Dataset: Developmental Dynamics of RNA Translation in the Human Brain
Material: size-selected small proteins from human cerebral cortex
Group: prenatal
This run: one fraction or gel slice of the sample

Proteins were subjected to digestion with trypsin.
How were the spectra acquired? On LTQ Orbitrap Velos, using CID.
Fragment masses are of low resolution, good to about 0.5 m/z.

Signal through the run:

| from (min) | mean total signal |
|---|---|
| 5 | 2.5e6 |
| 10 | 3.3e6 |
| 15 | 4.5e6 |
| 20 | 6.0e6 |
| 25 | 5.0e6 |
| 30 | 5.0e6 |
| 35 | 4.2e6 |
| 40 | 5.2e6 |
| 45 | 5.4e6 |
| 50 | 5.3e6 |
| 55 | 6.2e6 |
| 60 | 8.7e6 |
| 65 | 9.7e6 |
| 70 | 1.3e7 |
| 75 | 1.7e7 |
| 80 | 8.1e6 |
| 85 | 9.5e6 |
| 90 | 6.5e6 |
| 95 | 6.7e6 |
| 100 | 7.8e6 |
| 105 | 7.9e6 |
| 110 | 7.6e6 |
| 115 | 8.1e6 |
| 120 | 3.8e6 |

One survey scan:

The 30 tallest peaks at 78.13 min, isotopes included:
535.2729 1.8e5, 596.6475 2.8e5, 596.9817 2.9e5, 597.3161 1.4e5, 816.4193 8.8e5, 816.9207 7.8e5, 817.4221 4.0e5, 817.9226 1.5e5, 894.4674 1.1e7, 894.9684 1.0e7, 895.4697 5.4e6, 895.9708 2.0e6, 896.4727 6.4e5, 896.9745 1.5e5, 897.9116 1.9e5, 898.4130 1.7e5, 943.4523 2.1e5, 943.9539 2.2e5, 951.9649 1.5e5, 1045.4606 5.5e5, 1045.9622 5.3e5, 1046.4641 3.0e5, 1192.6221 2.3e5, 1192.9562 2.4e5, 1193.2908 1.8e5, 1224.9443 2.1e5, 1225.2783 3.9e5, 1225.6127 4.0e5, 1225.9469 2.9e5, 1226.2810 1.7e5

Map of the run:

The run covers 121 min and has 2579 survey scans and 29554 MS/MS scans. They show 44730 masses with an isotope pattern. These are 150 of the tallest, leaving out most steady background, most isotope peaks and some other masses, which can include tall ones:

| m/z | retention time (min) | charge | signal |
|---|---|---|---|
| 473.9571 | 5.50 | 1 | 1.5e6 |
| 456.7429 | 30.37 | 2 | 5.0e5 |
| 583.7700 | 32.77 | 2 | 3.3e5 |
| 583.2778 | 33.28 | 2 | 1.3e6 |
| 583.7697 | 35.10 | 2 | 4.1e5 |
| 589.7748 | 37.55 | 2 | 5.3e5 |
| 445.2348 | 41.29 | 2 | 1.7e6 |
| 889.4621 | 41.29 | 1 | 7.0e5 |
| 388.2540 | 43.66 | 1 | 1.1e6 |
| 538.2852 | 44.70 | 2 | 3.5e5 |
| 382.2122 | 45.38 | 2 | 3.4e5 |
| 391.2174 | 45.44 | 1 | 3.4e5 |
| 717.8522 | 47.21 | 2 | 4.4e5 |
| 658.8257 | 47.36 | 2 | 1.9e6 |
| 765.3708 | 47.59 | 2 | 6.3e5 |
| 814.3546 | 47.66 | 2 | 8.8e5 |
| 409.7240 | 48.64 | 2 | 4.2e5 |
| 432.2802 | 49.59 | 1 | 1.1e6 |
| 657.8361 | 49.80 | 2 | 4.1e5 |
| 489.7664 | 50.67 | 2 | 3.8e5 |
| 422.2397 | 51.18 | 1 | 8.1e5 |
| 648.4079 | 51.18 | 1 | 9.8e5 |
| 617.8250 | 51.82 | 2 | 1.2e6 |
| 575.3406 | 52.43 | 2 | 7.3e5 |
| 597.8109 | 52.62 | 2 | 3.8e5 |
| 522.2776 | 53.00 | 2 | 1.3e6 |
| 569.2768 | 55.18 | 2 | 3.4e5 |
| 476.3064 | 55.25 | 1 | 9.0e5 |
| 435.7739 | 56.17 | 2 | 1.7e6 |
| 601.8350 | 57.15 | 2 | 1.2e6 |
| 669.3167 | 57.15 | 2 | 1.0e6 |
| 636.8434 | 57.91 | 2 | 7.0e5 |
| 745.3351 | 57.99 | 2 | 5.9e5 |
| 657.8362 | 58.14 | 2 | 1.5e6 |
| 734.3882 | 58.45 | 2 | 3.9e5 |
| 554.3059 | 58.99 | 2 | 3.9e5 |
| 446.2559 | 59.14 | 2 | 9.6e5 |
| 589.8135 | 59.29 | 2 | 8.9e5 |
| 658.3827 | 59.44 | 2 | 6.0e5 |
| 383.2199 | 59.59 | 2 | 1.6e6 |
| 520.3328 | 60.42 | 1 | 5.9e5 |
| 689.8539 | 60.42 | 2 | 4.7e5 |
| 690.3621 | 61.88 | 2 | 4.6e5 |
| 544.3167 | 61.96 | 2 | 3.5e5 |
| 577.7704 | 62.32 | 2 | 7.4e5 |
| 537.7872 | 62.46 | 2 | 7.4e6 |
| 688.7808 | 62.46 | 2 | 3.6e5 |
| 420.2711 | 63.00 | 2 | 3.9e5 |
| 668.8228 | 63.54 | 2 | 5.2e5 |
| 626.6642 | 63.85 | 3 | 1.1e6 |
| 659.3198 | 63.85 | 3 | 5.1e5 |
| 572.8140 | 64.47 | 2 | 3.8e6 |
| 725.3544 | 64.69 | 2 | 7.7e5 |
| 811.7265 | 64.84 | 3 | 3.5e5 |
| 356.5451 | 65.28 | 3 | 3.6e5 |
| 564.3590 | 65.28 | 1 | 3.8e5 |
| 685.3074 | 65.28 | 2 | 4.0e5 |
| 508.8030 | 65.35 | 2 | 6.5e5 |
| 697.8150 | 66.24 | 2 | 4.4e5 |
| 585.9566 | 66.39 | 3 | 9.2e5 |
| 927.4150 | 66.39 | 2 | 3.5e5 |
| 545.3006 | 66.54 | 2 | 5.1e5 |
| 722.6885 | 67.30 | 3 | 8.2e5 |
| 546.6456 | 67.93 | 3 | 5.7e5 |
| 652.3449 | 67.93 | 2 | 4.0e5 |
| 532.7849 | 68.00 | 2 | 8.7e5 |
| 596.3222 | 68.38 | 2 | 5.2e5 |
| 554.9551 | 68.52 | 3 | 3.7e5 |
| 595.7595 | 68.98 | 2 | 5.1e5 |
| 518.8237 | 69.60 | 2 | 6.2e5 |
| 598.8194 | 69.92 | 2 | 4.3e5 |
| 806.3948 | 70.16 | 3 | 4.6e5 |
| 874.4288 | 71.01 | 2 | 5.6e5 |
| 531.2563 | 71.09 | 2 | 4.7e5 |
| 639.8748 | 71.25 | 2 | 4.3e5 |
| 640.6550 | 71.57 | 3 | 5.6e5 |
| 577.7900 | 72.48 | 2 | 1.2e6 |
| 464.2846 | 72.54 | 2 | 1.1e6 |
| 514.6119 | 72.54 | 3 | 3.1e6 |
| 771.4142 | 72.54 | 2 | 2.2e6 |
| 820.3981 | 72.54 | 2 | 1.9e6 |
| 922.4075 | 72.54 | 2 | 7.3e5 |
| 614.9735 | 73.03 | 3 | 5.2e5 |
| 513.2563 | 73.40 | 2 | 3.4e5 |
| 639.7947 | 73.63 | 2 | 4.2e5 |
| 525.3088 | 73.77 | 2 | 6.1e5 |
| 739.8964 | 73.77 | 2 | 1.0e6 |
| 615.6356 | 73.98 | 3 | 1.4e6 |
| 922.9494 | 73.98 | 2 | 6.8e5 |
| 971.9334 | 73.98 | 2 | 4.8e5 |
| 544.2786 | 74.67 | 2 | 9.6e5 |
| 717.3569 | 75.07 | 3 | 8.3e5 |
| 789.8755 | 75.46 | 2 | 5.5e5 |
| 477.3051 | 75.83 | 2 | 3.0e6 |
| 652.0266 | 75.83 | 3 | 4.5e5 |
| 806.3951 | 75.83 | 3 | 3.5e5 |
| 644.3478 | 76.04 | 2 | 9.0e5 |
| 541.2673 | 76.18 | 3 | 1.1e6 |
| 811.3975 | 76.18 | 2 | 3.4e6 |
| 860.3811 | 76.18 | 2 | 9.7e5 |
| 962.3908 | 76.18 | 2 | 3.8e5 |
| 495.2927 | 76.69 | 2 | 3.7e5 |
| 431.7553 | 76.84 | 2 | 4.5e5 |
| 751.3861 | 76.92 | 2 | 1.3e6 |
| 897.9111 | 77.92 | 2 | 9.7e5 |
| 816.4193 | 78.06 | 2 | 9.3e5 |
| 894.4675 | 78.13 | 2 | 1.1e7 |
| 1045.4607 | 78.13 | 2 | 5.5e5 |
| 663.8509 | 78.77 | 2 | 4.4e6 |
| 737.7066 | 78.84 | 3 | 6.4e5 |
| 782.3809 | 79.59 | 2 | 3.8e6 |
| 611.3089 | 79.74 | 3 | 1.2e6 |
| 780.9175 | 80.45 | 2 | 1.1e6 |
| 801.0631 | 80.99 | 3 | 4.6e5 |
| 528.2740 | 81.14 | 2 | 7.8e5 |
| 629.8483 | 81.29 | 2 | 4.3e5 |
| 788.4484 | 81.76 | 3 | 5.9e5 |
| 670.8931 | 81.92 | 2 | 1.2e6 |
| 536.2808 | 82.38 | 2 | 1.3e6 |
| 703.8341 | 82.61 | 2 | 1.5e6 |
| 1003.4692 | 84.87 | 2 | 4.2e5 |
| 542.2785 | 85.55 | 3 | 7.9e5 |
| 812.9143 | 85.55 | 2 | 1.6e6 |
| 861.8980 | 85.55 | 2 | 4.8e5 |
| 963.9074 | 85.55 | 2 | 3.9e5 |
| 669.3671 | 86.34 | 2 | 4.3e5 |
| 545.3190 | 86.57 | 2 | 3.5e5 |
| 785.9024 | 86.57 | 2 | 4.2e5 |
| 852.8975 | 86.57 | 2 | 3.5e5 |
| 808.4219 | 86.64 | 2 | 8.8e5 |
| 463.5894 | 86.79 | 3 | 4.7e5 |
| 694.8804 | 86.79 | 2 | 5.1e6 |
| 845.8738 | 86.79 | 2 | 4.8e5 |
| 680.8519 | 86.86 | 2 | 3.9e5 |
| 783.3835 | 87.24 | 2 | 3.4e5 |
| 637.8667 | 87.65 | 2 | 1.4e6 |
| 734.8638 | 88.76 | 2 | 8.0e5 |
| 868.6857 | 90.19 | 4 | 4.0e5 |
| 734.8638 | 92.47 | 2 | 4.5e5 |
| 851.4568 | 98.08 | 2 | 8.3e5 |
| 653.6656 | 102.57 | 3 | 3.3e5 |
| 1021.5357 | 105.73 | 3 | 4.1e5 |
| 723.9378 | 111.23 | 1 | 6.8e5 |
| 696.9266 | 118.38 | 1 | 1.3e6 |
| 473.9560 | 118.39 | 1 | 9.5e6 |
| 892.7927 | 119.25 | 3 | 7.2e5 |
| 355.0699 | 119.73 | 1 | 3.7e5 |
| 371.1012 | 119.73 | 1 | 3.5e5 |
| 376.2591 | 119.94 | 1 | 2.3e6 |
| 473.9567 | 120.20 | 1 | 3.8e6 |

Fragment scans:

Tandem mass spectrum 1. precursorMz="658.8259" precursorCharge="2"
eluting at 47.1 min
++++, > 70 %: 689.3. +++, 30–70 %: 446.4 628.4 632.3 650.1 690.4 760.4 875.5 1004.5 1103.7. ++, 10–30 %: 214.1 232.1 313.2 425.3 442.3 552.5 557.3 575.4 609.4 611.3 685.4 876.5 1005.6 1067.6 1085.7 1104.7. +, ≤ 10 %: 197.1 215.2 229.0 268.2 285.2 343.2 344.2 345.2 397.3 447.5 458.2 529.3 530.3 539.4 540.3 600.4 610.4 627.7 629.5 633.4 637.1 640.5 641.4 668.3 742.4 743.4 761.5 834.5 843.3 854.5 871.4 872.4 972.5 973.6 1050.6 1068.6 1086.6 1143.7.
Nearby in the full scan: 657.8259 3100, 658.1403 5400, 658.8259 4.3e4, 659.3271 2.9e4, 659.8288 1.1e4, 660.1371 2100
Peak labels: 232.1 [y_2 +GR]; 446.4 [y_4 +TL]; 575.4 [y_5 +E]; 632.3 [y_6 +G]; 689.3 [y_7 +G]; 760.4 [y_8 +A]; 875.5 [y_9 +D]; 1004.5 [y_10 +E]; 1103.7 [y_11 +V]; 552.5 [y_11 2+]; 609.4 [y_12 2+ +N]; 214.1 [b_2 +VN]; 313.2 [b_3 +V]; 442.3 [b_4 +E]; 557.3 [b_5 +D]; 628.4 [b_6 +A]; 685.4 [b_7 +G]; 871.4 [b_9 +GE]; 972.5 [b_10 +T]; 1085.7 [b_11 +L]; 743.4 [y_8-NH3]; 197.1 [b_2-NH3]; 425.3 [b_4-NH3]; 539.4 [b_5-H2O]; 540.3 [b_5-NH3]; 611.3 [b_6-NH3]; 668.3 [b_7-NH3]; 854.5 [b_9-NH3]; 1067.6 [b_11-H2O]; 285.2 [a_3]; 529.3 [a_5]; 345.2 [y_3 or y_7 2+]; 650.1 [parent-H2O 2+]; 447.5 [y_4 isotope]; 629.5 [b_6 isotope]; 633.4 [y_6 isotope]; 690.4 [y_7 isotope]; 761.5 [y_8 isotope]; 876.5 [y_9 isotope]; 973.6 [b_10 isotope]; 1005.6 [y_10 isotope]; 1104.7 [y_11 isotope]
Putative IDs:
1. VNVEDAGGETLGR (secure)
Protein: Hemoglobin subunit gamma-2 (HBG2, P69892) (or a close relative)

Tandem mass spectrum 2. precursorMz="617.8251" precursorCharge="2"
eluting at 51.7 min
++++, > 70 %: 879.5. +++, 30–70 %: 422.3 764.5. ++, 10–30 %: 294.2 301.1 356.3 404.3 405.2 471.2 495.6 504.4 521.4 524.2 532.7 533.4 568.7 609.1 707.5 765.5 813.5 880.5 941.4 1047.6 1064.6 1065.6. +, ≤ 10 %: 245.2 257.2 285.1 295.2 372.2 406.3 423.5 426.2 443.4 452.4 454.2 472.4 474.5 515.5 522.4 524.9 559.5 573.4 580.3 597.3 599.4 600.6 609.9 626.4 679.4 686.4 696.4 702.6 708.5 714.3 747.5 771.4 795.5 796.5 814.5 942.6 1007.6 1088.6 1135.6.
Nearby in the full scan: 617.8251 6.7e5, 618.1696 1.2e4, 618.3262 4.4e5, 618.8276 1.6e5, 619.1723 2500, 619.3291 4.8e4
Peak labels: 294.2 [y_2 +FK]; 422.3 [y_3 +Q]; 521.4 [y_4 +V]; 707.5 [y_6 +SV]; 764.5 [y_7 +G]; 879.5 [y_8 +D]; 1007.6 [y_9 +Q]; 504.4 [y_9 2+]; 1064.6 [y_10 +G]; 532.7 [y_10 2+]; 1135.6 [y_11 +A]; 568.7 [y_11 2+]; 356.3 [b_4]; 471.2 [b_5 +D]; 714.3 [b_8 +GSV]; 813.5 [b_9 +V]; 941.4 [b_10 +Q]; 1088.6 [b_11 +F]; 404.3 [y_3-H2O]; 405.2 [y_3-NH3]; 454.2 [b_5-NH3]; 597.3 [b_7-H2O]; 696.4 [b_8-H2O]; 795.5 [b_9-H2O]; 796.5 [b_9-NH3]; 443.4 [a_5]; 686.4 [a_8]; 609.1 [parent-H2O 2+]; 406.3 [y_3-NH3 isotope]; 423.5 [y_3 isotope]; 472.4 [b_5 isotope]; 522.4 [y_4 isotope]; 708.5 [y_6 isotope]; 765.5 [y_7 isotope]; 814.5 [b_9 isotope]; 880.5 [y_8 isotope]; 942.6 [b_10 isotope]
Putative IDs:
1. VAGQDGSVVQFK (secure)
Protein: Small ubiquitin-related modifier 3 (SUMO3, P55854) (or a close relative)

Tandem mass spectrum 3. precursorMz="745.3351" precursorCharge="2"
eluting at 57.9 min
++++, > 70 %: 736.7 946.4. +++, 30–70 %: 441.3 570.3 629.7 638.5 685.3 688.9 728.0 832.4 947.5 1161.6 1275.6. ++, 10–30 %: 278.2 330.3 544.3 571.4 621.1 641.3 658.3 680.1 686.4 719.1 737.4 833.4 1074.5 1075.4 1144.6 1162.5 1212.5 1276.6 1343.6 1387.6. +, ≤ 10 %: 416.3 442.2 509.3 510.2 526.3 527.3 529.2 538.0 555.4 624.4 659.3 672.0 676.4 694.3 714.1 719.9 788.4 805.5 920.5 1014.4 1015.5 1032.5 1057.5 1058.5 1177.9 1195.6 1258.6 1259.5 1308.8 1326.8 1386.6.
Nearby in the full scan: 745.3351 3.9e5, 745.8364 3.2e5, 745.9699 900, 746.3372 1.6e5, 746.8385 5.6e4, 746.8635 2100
Peak labels: 278.2 [y_2 +MK]; 441.3 [y_3 +Y]; 570.3 [y_4 +E]; 685.3 [y_5 +D]; 832.4 [y_6 +F]; 946.4 [y_7 +N]; 1074.5 [y_8 +Q]; 538.0 [y_8 2+]; 1161.6 [y_9 +S]; 1275.6 [y_10 +N]; 638.5 [y_10 2+]; 688.9 [y_11 2+ +T]; 416.3 [b_4]; 544.3 [b_5 +Q]; 658.3 [b_6 +N]; 805.5 [b_7 +F]; 920.5 [b_8 +D]; 1212.5 [b_10 +EY]; 1343.6 [b_11 +M]; 1057.5 [y_8-NH3]; 1258.6 [y_10-NH3]; 526.3 [b_5-H2O]; 527.3 [b_5-NH3]; 641.3 [b_6-NH3]; 788.4 [b_7-NH3]; 1032.5 [b_9-NH3]; 1195.6 [b_10-NH3]; 736.7 [parent-H2O 2+]; 442.2 [y_3 isotope]; 571.4 [y_4 isotope]; 659.3 [b_6 isotope]; 686.4 [y_5 isotope]; 833.4 [y_6 isotope]; 947.5 [y_7 isotope]; 1075.4 [y_8 isotope]; 1162.5 [y_9 isotope]; 1259.5 [y_10-NH3 isotope]; 1276.6 [y_10 isotope]
Putative IDs:
1. LTNSQNFDEYMK (secure)
Protein: Fatty acid-binding protein, brain (FABP7, O15540)

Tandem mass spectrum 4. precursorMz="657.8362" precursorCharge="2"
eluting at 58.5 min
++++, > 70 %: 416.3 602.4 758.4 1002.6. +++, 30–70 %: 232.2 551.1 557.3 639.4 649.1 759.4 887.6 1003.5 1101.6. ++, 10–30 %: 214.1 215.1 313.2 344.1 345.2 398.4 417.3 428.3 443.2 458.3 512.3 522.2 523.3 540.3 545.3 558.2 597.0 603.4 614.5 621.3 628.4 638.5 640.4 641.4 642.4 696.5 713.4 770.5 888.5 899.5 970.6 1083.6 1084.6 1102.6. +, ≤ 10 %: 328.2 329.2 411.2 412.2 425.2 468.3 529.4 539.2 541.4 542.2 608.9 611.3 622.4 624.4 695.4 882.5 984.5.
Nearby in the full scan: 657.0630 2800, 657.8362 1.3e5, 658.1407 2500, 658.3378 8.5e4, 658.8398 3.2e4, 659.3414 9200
Peak labels: 232.2 [y_2 +GR]; 345.2 [y_3 +L]; 416.3 [y_4 +A]; 545.3 [y_5 +E]; 602.4 [y_6 +G]; 758.4 [y_8 +VG]; 887.6 [y_9 +E]; 1002.6 [y_10 +D]; 1101.6 [y_11 +V]; 214.1 [b_2 +VN]; 313.2 [b_3 +V]; 428.3 [b_4 +D]; 557.3 [b_5 +E]; 713.4 [b_7 +VG]; 770.5 [b_8 +G]; 899.5 [b_9 +E]; 970.6 [b_10 +A]; 1083.6 [b_11 +L]; 328.2 [y_3-NH3]; 398.4 [y_4-H2O]; 984.5 [y_10-H2O]; 411.2 [b_4-NH3]; 539.2 [b_5-H2O]; 540.3 [b_5-NH3]; 695.4 [b_7-H2O]; 882.5 [b_9-NH3]; 529.4 [a_5]; 628.4 [a_6]; 649.1 [parent-H2O 2+]; 417.3 [y_4 isotope]; 558.2 [b_5 isotope]; 603.4 [y_6 isotope]; 759.4 [y_8 isotope]; 888.5 [y_9 isotope]; 1003.5 [y_10 isotope]; 1102.6 [y_11 isotope]
Putative IDs:
1. VNVDEVGGEALGR (secure)
Protein: Hemoglobin subunit beta (HBB, P68871) (or a close relative)

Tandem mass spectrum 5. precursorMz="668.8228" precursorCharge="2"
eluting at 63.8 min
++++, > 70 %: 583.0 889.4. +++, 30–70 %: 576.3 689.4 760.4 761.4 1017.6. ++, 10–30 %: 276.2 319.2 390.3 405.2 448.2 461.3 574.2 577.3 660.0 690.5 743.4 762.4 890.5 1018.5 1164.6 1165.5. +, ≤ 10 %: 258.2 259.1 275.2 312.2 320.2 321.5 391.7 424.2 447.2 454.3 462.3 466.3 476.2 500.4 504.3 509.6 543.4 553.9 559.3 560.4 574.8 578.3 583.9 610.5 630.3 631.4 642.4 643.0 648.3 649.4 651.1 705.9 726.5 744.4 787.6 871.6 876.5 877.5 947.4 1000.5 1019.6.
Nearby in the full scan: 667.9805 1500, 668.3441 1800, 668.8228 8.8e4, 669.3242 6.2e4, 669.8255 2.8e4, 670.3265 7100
Peak labels: 319.2 [y_3 +GDK]; 390.3 [y_4 +A]; 461.3 [y_5 +A]; 576.3 [y_6 +D]; 689.4 [y_7 +L]; 760.4 [y_8 +A]; 889.4 [y_9 +E]; 1017.6 [y_10 +Q]; 1164.6 [y_11 +F]; 583.0 [y_11 2+]; 320.2 [b_3 +TAF]; 448.2 [b_4 +Q]; 577.3 [b_5 +E]; 648.3 [b_6 +A]; 876.5 [b_8 +LD]; 947.4 [b_9 +A]; 630.3 [b_6-H2O]; 743.4 [b_7-H2O or y_8-NH3]; 1000.5 [b_10-H2O or y_10-NH3]; 660.0 [parent-H2O 2+]; 462.3 [y_5 isotope]; 578.3 [b_5 isotope]; 649.4 [b_6 isotope]; 690.5 [y_7 isotope]; 877.5 [b_8 isotope]; 890.5 [y_9 isotope]; 1165.5 [y_11 isotope]
Putative IDs:
1. TAFQEALDAAGDK (secure)
Protein: Thioredoxin (TXN, P10599)

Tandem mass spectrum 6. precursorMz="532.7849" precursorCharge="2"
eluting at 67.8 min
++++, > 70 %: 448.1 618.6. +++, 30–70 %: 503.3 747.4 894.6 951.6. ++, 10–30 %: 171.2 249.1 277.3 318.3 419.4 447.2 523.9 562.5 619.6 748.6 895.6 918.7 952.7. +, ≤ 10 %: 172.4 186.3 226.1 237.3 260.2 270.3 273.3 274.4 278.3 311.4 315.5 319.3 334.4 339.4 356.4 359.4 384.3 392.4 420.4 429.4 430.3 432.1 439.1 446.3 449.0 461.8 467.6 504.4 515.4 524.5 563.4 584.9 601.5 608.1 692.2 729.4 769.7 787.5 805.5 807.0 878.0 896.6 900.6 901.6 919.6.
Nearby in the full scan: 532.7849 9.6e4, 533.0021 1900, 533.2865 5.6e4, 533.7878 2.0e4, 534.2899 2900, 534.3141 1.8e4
Peak labels: 260.2 [y_2 +LK]; 359.4 [y_3 +V]; 446.3 [y_4 +S]; 503.3 [y_5 +G]; 618.6 [y_6 +D]; 747.4 [y_7 +E]; 894.6 [y_8 +F]; 448.1 [y_8 2+]; 951.6 [y_9 +G]; 171.2 [b_2 +LG]; 318.3 [b_3 +F]; 447.2 [b_4 +E]; 562.5 [b_5 +D]; 805.5 [b_8 +GSV]; 918.7 [b_9 +L]; 729.4 [y_7-H2O]; 787.5 [b_8-H2O]; 900.6 [b_9-H2O]; 419.4 [a_4]; 523.9 [parent-H2O 2+]; 504.4 [y_5 isotope]; 563.4 [b_5 isotope]; 619.6 [y_6 isotope]; 748.6 [y_7 isotope]; 895.6 [y_8 isotope]; 901.6 [b_9-H2O isotope]; 919.6 [b_9 isotope]; 952.7 [y_9 isotope]
Putative IDs:
1. LGFEDGSVLK (secure)
Protein: Ubiquitin carboxyl-terminal hydrolase isozyme L1 (UCHL1, P09936)

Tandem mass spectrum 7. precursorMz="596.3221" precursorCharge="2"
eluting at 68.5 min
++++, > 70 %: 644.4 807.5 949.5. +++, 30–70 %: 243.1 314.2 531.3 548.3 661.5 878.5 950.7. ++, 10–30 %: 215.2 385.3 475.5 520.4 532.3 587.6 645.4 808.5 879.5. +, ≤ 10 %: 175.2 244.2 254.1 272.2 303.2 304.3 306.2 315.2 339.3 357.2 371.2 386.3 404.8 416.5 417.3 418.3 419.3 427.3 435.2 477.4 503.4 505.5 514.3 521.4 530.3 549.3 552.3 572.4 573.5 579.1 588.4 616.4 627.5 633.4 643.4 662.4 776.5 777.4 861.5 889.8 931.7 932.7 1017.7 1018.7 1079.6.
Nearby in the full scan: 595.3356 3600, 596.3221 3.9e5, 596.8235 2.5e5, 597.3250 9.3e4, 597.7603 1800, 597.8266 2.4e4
Peak labels: 175.2 [y_1 +R]; 303.2 [y_2 +Q]; 416.5 [y_3 +L]; 531.3 [y_4 +D]; 644.4 [y_5 +L]; 807.5 [y_6 +Y]; 878.5 [y_7 +A]; 949.5 [y_8 +A]; 475.5 [y_8 2+]; 243.1 [b_2 +LE]; 314.2 [b_3 +A]; 385.3 [b_4 +A]; 548.3 [b_5 +Y]; 661.5 [b_6 +L]; 776.5 [b_7 +D]; 1017.7 [b_9 +LQ]; 514.3 [y_4-NH3]; 530.3 [b_5-H2O]; 643.4 [b_6-H2O]; 215.2 [a_2]; 357.2 [a_4]; 520.4 [a_5]; 633.4 [a_6]; 587.6 [parent-H2O 2+]; 386.3 [b_4 isotope]; 532.3 [y_4 isotope]; 549.3 [b_5 isotope]; 645.4 [y_5 isotope]; 662.4 [b_6 isotope]; 777.4 [b_7 isotope]; 808.5 [y_6 isotope]; 879.5 [y_7 isotope]; 950.7 [y_8 isotope]; 1018.7 [b_9 isotope]
Putative IDs:
1. LEAAYLDLQR (secure)
Protein: Tubulin-specific chaperone A (TBCA, O75347)

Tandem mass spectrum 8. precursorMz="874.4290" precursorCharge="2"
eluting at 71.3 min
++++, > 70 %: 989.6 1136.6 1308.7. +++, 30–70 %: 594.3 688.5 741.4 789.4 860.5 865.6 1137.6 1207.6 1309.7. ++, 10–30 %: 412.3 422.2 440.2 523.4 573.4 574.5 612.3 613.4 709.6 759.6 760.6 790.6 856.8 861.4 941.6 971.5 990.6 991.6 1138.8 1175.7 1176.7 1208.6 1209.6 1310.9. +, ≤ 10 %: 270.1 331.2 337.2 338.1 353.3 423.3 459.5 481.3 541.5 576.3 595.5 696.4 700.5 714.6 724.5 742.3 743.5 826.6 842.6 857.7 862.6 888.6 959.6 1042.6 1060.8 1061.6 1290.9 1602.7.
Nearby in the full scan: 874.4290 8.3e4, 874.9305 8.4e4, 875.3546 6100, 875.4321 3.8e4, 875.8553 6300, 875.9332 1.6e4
Peak labels: 331.2 [y_3 +AIK]; 459.5 [y_4 +Q]; 573.4 [y_5 +N]; 688.5 [y_6 +D]; 789.4 [y_7 +T]; 860.5 [y_8 +A]; 989.6 [y_9 +E]; 1136.6 [y_10 +F]; 1207.6 [y_11 +A]; 1308.7 [y_12 +T]; 270.1 [b_3 +GPD]; 440.2 [b_5 +GL]; 541.5 [b_6 +T]; 612.3 [b_7 +A]; 888.6 [b_9 +FE]; 959.6 [b_10 +A]; 1175.7 [b_12 +TD]; 842.6 [y_8-H2O]; 971.5 [y_9-H2O]; 422.2 [b_5-H2O]; 523.4 [b_6-H2O]; 594.3 [b_7-H2O]; 741.4 [b_8-H2O]; 941.6 [b_10-H2O]; 1042.6 [b_11-H2O]; 412.3 [a_5]; 865.6 [parent-H2O 2+]; 595.5 [b_7-H2O isotope]; 613.4 [b_7 isotope]; 742.3 [b_8-H2O isotope]; 790.6 [y_7 isotope]; 861.4 [y_8 isotope]; 990.6 [y_9 isotope]; 1137.6 [y_10 isotope]; 1176.7 [b_12 isotope]; 1208.6 [y_11 isotope]; 1309.7 [y_12 isotope]
Putative IDs:
1. GPDGLTAFEATDNQAIK (secure)
Protein: Myotrophin (MTPN, P58546)

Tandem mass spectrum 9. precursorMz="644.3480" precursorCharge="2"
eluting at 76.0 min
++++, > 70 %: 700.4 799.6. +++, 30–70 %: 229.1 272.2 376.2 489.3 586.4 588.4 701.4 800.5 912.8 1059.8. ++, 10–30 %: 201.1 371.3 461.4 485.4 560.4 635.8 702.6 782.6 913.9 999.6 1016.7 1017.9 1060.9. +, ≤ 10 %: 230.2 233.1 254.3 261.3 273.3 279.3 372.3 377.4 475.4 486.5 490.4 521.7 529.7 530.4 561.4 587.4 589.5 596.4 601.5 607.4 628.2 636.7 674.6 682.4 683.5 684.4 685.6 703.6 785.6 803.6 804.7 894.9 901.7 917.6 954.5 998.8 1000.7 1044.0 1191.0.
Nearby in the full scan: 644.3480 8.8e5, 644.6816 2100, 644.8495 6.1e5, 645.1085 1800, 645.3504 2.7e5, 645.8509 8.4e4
Peak labels: 272.2 [y_2 +PR]; 371.3 [y_3 +V]; 485.4 [y_4 +N]; 586.4 [y_5 +T]; 700.4 [y_6 +N]; 799.6 [y_7 +V]; 912.8 [y_8 +I]; 1059.8 [y_9 +F]; 530.4 [y_9 2+]; 229.1 [b_2 +PM]; 376.2 [b_3 +F]; 489.3 [b_4 +I]; 588.4 [b_5 +V]; 803.6 [b_7 +NT]; 917.6 [b_8 +N]; 1016.7 [b_9 +V]; 254.3 [y_2-H2O]; 682.4 [y_6-H2O]; 685.6 [b_6-NH3]; 785.6 [b_7-H2O]; 999.6 [b_9-NH3]; 201.1 [a_2]; 461.4 [a_4]; 560.4 [a_5]; 635.8 [parent-H2O 2+]; 372.3 [y_3 isotope]; 377.4 [b_3 isotope]; 486.5 [y_4 isotope]; 490.4 [b_4 isotope]; 587.4 [y_5 isotope]; 589.5 [b_5 isotope]; 701.4 [y_6 isotope]; 800.5 [y_7 isotope]; 804.7 [b_7 isotope]; 913.9 [y_8 isotope]; 1000.7 [b_9-NH3 isotope]; 1060.9 [y_9 isotope]
Putative IDs:
1. PMFIVNTNVPR (secure)
Protein: Macrophage migration inhibitory factor (MIF, P14174)

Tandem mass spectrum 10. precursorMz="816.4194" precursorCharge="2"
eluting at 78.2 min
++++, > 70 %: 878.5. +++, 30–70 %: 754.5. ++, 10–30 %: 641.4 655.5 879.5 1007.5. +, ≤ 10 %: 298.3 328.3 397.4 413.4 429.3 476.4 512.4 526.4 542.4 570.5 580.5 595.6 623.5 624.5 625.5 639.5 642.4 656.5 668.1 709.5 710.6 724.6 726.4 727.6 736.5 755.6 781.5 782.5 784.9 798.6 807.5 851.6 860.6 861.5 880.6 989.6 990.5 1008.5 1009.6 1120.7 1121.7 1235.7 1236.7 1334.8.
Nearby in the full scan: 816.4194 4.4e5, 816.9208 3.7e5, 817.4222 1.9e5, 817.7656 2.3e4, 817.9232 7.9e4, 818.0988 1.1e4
Peak labels: 623.5 [y_5]; 781.5 [y_7 +GT]; 878.5 [y_8 +P]; 1007.5 [y_9 +E]; 1120.7 [y_10 +L]; 1235.7 [y_11 +D]; 668.1 [y_12 2+ +V]; 397.4 [b_4]; 512.4 [b_5 +D]; 625.5 [b_6 +L]; 754.5 [b_7 +E]; 851.6 [b_8 +P]; 860.6 [y_8-H2O]; 736.5 [b_7-H2O]; 624.5 [y_5 isotope]; 755.6 [b_7 isotope]; 782.5 [y_7 isotope]; 879.5 [y_8 isotope]; 1008.5 [y_9 isotope]; 1121.7 [y_10 isotope]; 1236.7 [y_11 isotope]
Putative IDs:
1. AILVDLEPGTM(+15.99)DSVR (secure)
Protein: Tubulin beta-2A chain (TUBB2A, Q13885) (or a close relative)

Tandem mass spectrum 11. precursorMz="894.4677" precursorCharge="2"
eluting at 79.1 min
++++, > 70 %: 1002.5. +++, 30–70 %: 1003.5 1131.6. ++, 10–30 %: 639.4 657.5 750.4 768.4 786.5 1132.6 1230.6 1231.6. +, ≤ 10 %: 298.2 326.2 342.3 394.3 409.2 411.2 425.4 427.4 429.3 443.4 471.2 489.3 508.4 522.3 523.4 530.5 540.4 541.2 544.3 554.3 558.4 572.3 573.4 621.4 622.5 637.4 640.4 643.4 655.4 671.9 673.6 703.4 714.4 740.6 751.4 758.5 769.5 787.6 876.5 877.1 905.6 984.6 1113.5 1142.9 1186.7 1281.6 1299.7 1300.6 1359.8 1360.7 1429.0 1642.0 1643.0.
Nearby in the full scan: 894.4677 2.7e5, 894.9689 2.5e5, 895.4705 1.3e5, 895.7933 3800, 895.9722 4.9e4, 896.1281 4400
Peak labels: 489.3 [y_4]; 703.4 [y_6 +TI]; 905.6 [y_8 +SD]; 1002.5 [y_9 +P]; 1131.6 [y_10 +E]; 1230.6 [y_11 +V]; 1359.8 [y_12 +E]; 429.3 [b_4]; 558.4 [b_5 +E]; 657.5 [b_6 +V]; 786.5 [b_7 +E]; 1186.7 [b_11]; 1299.7 [b_12 +I]; 1642.0 [b_15 +ENV]; 342.3 [y_3-H2O]; 984.6 [y_9-H2O]; 1113.5 [y_10-H2O]; 298.2 [b_3-H2O]; 411.2 [b_4-H2O]; 540.4 [b_5-H2O]; 639.4 [b_6-H2O]; 768.4 [b_7-H2O]; 758.5 [a_7]; 541.2 [b_5-H2O isotope]; 769.5 [b_7-H2O isotope]; 1003.5 [y_9 isotope]; 1132.6 [y_10 isotope]; 1231.6 [y_11 isotope]; 1360.7 [y_12 isotope]
Putative IDs:
1. TITLEVEPSDTIENVK (secure)
Protein: Ubiquitin-ribosomal protein eL40 fusion protein (UBA52, P62987) (or a close relative)

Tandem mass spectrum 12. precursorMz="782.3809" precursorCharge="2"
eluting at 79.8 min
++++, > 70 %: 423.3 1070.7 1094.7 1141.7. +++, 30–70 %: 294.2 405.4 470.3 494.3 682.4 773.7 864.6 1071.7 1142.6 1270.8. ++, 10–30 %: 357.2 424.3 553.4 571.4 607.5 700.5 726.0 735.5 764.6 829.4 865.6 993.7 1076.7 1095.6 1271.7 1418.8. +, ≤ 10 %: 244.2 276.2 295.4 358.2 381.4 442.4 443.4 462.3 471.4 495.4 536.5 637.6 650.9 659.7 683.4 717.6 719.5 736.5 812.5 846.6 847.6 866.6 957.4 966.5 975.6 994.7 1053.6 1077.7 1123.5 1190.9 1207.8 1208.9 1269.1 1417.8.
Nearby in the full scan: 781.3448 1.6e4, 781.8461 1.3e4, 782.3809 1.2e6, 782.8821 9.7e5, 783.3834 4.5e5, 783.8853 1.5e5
Peak labels: 294.2 [y_2 +FK]; 423.3 [y_3 +E]; 494.3 [y_4 +A]; 607.5 [y_5 +I]; 735.5 [y_6 +Q]; 864.6 [y_7 +E]; 993.7 [y_8 +E]; 1094.7 [y_9 +T]; 1207.8 [y_10 +L]; 726.0 [y_12 2+ +DQ]; 357.2 [b_3 +(+42.01)-ADQ]; 470.3 [b_4 +L]; 571.4 [b_5 +T]; 700.5 [b_6 +E]; 829.4 [b_7 +E]; 957.4 [b_8 +Q]; 1070.7 [b_9 +I]; 1141.7 [b_10 +A]; 1270.8 [b_11 +E]; 1417.8 [b_12 +F]; 846.6 [y_7-H2O]; 847.6 [y_7-NH3]; 975.6 [y_8-H2O]; 1076.7 [y_9-H2O]; 659.7 [y_11-H2O 2+]; 553.4 [b_5-H2O]; 682.4 [b_6-H2O]; 812.5 [b_7-NH3]; 1053.6 [b_9-NH3]; 1123.5 [b_10-H2O]; 442.4 [a_4]; 773.7 [parent-H2O 2+]; 358.2 [b_3 isotope]; 424.3 [y_3 isotope]; 471.4 [b_4 isotope]; 495.4 [y_4 isotope]; 736.5 [y_6 isotope]; 865.6 [y_7 isotope]; 994.7 [y_8 isotope]; 1071.7 [b_9 isotope]; 1077.7 [y_9-H2O isotope]; 1095.6 [y_9 isotope]; 1142.6 [b_10 isotope]; 1271.7 [b_11 isotope]
Putative IDs:
1. (+42.01)-ADQLTEEQIAEFK (secure)
Protein: Calmodulin-1 (CALM1, P0DP23)

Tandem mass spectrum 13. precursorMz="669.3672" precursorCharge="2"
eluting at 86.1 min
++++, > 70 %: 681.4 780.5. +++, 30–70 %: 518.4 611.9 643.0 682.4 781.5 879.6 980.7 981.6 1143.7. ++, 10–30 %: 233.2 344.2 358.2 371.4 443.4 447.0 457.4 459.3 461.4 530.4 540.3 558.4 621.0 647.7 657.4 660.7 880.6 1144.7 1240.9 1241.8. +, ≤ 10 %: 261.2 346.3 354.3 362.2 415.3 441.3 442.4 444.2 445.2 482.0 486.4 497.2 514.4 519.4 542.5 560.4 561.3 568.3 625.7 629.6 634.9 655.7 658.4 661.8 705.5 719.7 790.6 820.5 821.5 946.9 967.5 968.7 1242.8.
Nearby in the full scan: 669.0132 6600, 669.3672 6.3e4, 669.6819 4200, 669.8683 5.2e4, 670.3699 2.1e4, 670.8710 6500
Peak labels: 371.4 [y_3 +PVR]; 518.4 [y_4 +F]; 681.4 [y_5 +Y]; 780.5 [y_6 +V]; 879.6 [y_7 +V]; 980.7 [y_8 +T]; 1143.7 [y_9 +Y]; 1240.9 [y_10 +P]; 621.0 [y_10 2+]; 358.2 [b_3 +PPY]; 459.3 [b_4 +T]; 558.4 [b_5 +V]; 657.4 [b_6 +V]; 820.5 [b_7 +Y]; 967.5 [b_8 +F]; 354.3 [y_3-NH3]; 611.9 [y_10-H2O 2+]; 441.3 [b_4-H2O]; 540.3 [b_5-H2O]; 530.4 [a_5]; 660.7 [parent-H2O 2+]; 519.4 [y_4 isotope]; 658.4 [b_6 isotope]; 682.4 [y_5 isotope]; 781.5 [y_6 isotope]; 880.6 [y_7 isotope]; 968.7 [b_8 isotope]; 981.6 [y_8 isotope]; 1144.7 [y_9 isotope]; 1241.8 [y_10 isotope]
Putative IDs:
1. PPYTVVYFPVR (secure)
Protein: Glutathione S-transferase P (GSTP1, P09211)

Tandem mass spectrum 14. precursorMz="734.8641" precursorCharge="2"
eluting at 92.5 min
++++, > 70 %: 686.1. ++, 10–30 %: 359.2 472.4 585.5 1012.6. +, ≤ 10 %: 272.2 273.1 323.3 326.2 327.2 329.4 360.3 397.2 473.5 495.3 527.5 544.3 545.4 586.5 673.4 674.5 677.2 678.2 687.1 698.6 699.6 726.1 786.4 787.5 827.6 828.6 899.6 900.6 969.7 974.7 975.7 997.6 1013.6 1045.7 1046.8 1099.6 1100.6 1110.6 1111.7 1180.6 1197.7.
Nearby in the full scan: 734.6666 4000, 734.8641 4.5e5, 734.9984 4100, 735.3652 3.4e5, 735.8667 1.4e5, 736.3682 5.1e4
Peak labels: 272.2 [y_2 +PR]; 359.2 [y_3 +S]; 472.4 [y_4 +L]; 585.5 [y_5 +I]; 698.6 [y_6 +L]; 827.6 [y_7 +E]; 974.7 [y_8 +F]; 495.3 [b_5]; 997.6 [b_9]; 1110.6 [b_10 +L]; 1197.7 [b_11 +S]; 326.2 [b_4-H3PO4]; 397.2 [b_5-H3PO4]; 544.3 [b_6-H3PO4]; 673.4 [b_7-H3PO4]; 786.4 [b_8-H3PO4]; 899.6 [b_9-H3PO4]; 1012.6 [b_10-H3PO4]; 1099.6 [b_11-H3PO4]; 686.1 [parent-H3PO4 2+]; 360.3 [y_3 isotope]; 473.5 [y_4 isotope]; 545.4 [b_6-H3PO4 isotope]; 586.5 [y_5 isotope]; 674.5 [b_7-H3PO4 isotope]; 699.6 [y_6 isotope]; 787.5 [b_8-H3PO4 isotope]; 828.6 [y_7 isotope]; 900.6 [b_9-H3PO4 isotope]; 975.7 [y_8 isotope]; 1013.6 [b_10-H3PO4 isotope]; 1100.6 [b_11-H3PO4 isotope]; 1111.7 [b_10 isotope]
Putative IDs:
1. AS(+79.97)GQAFELILSPR (probable)
Protein: Stathmin (STMN1, P16949)

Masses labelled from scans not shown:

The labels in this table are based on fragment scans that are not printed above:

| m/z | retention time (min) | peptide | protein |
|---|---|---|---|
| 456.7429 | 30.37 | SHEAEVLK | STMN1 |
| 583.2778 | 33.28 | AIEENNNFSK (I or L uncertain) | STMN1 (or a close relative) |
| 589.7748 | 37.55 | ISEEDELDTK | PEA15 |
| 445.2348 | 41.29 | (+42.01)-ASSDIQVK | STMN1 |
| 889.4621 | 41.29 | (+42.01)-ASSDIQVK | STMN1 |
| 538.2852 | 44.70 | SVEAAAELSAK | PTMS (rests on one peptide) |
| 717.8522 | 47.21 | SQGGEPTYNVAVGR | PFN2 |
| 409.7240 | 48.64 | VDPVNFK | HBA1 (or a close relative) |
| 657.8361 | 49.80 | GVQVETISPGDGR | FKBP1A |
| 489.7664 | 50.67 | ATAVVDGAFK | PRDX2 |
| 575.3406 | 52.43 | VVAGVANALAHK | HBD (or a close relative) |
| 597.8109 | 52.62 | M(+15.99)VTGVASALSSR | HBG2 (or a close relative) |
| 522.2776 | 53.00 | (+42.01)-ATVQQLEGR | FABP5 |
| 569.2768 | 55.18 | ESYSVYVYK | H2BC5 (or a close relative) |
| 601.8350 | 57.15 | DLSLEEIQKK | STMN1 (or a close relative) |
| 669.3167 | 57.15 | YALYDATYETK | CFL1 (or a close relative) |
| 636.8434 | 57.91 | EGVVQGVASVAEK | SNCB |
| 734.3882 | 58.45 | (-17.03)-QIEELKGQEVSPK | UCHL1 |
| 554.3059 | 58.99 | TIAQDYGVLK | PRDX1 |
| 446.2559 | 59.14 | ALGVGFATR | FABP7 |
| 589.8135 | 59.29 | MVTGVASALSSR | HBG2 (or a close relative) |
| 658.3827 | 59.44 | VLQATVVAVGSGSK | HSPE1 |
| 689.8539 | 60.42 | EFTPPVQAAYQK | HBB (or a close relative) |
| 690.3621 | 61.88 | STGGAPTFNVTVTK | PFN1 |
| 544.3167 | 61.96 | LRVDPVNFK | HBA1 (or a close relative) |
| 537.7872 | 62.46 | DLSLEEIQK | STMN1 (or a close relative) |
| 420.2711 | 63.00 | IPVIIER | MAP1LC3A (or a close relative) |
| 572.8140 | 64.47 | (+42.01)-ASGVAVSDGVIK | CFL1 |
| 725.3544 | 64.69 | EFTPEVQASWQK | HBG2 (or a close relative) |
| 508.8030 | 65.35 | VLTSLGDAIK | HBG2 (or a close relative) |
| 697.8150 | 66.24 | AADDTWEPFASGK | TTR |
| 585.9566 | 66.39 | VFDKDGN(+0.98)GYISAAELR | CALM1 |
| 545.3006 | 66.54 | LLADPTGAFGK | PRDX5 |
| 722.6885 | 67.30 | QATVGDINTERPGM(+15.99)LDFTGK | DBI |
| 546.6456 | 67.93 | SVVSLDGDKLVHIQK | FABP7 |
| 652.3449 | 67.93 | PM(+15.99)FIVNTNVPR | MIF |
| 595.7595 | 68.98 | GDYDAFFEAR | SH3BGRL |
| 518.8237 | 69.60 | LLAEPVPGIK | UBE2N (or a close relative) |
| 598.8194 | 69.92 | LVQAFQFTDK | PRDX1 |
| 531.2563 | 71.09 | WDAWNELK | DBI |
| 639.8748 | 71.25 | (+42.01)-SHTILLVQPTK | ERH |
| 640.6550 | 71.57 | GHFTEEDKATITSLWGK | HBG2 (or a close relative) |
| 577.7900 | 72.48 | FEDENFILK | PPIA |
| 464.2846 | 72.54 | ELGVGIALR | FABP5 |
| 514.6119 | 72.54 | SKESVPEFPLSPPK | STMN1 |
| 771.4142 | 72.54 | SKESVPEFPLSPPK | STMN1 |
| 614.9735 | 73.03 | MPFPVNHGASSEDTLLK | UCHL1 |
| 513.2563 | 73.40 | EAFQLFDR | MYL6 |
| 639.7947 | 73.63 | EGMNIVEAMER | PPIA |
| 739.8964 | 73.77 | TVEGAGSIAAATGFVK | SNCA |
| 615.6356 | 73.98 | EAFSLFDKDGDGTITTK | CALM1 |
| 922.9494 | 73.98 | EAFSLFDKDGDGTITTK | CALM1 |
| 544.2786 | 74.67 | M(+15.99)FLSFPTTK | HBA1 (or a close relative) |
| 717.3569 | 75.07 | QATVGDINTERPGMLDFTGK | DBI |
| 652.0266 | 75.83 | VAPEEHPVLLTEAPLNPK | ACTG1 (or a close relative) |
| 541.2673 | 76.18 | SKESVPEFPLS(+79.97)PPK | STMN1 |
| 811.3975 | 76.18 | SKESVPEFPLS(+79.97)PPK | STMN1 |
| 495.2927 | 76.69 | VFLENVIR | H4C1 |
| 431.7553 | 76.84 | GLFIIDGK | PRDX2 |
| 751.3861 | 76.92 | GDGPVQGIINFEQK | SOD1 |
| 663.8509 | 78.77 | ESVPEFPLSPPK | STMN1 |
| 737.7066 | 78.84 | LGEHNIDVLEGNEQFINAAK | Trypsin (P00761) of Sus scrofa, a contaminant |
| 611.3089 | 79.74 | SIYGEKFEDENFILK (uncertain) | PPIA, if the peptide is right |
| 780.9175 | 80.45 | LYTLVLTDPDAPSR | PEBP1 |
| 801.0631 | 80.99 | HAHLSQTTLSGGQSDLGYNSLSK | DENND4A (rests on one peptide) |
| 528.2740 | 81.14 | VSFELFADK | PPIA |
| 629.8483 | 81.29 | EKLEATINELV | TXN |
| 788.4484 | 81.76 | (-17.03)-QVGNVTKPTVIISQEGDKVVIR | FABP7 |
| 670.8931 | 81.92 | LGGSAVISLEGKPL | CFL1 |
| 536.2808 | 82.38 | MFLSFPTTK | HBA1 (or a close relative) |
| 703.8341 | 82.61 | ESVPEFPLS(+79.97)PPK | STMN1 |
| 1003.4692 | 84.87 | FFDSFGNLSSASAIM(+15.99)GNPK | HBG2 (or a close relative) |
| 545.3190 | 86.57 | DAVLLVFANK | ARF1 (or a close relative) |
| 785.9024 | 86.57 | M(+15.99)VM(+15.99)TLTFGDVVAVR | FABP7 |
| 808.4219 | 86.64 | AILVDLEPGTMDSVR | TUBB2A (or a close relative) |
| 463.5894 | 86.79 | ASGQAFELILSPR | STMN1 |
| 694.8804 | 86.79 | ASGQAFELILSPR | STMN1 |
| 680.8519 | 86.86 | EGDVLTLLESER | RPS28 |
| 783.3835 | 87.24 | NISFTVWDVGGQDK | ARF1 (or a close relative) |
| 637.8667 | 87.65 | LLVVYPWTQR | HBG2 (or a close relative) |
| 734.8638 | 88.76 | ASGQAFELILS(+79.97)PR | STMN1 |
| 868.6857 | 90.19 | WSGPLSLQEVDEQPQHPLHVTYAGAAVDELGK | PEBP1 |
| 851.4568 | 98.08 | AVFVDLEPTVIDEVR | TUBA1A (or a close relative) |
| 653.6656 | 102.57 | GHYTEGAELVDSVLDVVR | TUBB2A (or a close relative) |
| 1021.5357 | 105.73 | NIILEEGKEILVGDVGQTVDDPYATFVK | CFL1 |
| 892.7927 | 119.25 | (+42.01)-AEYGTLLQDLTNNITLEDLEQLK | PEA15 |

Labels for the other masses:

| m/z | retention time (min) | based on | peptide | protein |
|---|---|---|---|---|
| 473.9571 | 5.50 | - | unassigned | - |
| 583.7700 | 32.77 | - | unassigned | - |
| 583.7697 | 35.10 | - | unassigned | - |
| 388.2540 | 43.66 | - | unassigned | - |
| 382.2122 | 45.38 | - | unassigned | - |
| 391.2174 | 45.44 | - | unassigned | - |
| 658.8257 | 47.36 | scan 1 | VNVEDAGGETLGR | HBG2 (or a close relative) |
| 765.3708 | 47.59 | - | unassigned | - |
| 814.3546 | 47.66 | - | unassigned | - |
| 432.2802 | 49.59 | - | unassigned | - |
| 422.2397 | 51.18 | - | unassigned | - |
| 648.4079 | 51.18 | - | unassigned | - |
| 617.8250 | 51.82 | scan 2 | VAGQDGSVVQFK | SUMO3 (or a close relative) |
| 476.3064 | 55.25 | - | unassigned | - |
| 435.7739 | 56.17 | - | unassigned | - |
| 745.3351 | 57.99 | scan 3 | LTNSQNFDEYMK | FABP7 |
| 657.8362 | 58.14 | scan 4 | VNVDEVGGEALGR | HBB (or a close relative) |
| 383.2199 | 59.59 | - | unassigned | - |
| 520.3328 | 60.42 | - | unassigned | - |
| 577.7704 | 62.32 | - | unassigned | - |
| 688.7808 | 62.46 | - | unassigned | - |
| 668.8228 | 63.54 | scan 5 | TAFQEALDAAGDK | TXN |
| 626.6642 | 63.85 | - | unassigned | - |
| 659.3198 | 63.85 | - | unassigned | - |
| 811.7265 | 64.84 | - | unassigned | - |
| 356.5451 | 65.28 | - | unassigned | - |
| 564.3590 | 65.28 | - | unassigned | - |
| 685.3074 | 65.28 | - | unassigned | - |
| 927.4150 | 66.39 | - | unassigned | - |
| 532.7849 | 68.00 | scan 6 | LGFEDGSVLK | UCHL1 |
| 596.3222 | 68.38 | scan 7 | LEAAYLDLQR | TBCA |
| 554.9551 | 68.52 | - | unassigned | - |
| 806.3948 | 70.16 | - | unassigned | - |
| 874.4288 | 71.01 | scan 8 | GPDGLTAFEATDNQAIK | MTPN |
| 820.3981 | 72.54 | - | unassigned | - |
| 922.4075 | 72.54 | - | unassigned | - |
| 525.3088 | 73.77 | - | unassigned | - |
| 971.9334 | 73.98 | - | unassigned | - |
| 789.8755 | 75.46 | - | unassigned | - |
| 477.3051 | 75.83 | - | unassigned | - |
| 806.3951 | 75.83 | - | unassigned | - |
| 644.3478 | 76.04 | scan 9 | PMFIVNTNVPR | MIF |
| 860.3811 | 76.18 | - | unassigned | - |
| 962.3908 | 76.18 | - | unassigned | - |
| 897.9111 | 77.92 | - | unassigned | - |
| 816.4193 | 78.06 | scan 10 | AILVDLEPGTM(+15.99)DSVR | TUBB2A (or a close relative) |
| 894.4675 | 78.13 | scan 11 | TITLEVEPSDTIENVK | UBA52 (or a close relative) |
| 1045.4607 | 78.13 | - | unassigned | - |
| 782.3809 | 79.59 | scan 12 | (+42.01)-ADQLTEEQIAEFK | CALM1 |
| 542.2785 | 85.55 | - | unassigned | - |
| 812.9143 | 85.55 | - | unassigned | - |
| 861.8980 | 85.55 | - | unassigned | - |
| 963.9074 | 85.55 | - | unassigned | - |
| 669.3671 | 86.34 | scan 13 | PPYTVVYFPVR | GSTP1 |
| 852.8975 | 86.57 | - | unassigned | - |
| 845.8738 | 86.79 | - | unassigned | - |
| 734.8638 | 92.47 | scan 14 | AS(+79.97)GQAFELILSPR | STMN1 |
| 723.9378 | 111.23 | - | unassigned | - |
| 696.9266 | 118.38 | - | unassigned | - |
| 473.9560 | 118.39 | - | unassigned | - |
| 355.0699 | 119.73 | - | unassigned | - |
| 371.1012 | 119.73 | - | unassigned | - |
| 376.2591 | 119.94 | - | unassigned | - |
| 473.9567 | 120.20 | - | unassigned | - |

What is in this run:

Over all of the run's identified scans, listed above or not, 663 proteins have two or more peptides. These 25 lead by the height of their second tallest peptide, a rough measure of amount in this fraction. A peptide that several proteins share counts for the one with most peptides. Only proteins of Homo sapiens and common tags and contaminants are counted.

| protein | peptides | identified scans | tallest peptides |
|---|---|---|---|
| Stathmin (STMN1, P16949) | 27 | 468 | 7.4e6 5.1e6 4.4e6 |
| Ubiquitin-ribosomal protein eL40 fusion protein (UBA52, P62987) (or a close relative) | 8 | 186 | 1.1e7 3.7e6 2.8e6 |
| Calmodulin-1 (CALM1, P0DP23) | 13 | 130 | 3.8e6 1.4e6 9.2e5 |
| Hemoglobin subunit gamma-2 (HBG2, P69892) | 15 | 126 | 1.9e6 1.4e6 8.9e5 |
| Peptidyl-prolyl cis-trans isomerase A (PPIA, P62937) | 14 | 76 | 1.2e6 1.2e6 7.8e5 |
| Cofilin-1 (CFL1, P23528) | 11 | 55 | 3.8e6 1.2e6 1.0e6 |
| Fatty acid-binding protein 5 (FABP5, Q01469) | 6 | 35 | 1.3e6 1.1e6 7.0e4 |
| Alpha-synuclein (SNCA, P37840) | 11 | 47 | 1.0e6 9.5e5 3.3e5 |
| Hemoglobin subunit beta (HBB, P68871) | 4 | 47 | 1.5e6 8.7e5 4.7e5 |
| Tubulin alpha-1A chain (TUBA1A, Q71U36) (or a close relative) | 19 | 62 | 8.4e5 8.3e5 7.2e5 |
| Hemoglobin subunit alpha (HBA1, P69905) | 16 | 69 | 1.3e6 6.9e5 5.7e5 |
| Trypsin (P00761, Sus scrofa), a common contaminant | 5 | 39 | 8.4e5 6.4e5 3.6e5 |
| 10 kDa heat shock protein, mitochondrial (HSPE1, P61604) | 10 | 45 | 8.7e5 6.0e5 3.2e5 |
| Fatty acid-binding protein, brain (FABP7, O15540) | 10 | 115 | 9.6e5 5.9e5 5.9e5 |
| Ubiquitin carboxyl-terminal hydrolase isozyme L1 (UCHL1, P09936) | 13 | 62 | 8.7e5 5.8e5 5.2e5 |
| Phosphatidylethanolamine-binding protein 1 (PEBP1, P30086) | 15 | 40 | 1.1e6 5.8e5 4.0e5 |
| Histone H2A type 1-B/E (H2AC4, P04908) (or a close relative) | 5 | 20 | 1.7e6 5.4e5 1.0e5 |
| Astrocytic phosphoprotein PEA-15 (PEA15, Q15121) | 14 | 36 | 7.2e5 5.3e5 2.3e5 |
| Acyl-CoA-binding protein (DBI, P07108) | 8 | 51 | 8.3e5 4.7e5 3.0e5 |
| Transthyretin (TTR, P02766) | 15 | 39 | 4.5e5 4.4e5 1.9e5 |
| Peroxiredoxin-1 (PRDX1, Q06830) | 14 | 59 | 1.3e6 4.3e5 3.9e5 |
| Thioredoxin (TXN, P10599) | 4 | 16 | 5.2e5 4.3e5 2.7e5 |
| SH3 domain-binding glutamic acid-rich-like protein 3 (SH3BGRL3, Q9H299) | 7 | 48 | 7.6e5 4.1e5 1.7e5 |
| Peroxiredoxin-2 (PRDX2, P32119) | 11 | 46 | 4.5e5 3.8e5 3.0e5 |
| ADP-ribosylation factor 1 (ARF1, P84077) (or a close relative) | 12 | 64 | 4.2e5 3.5e5 3.4e5 |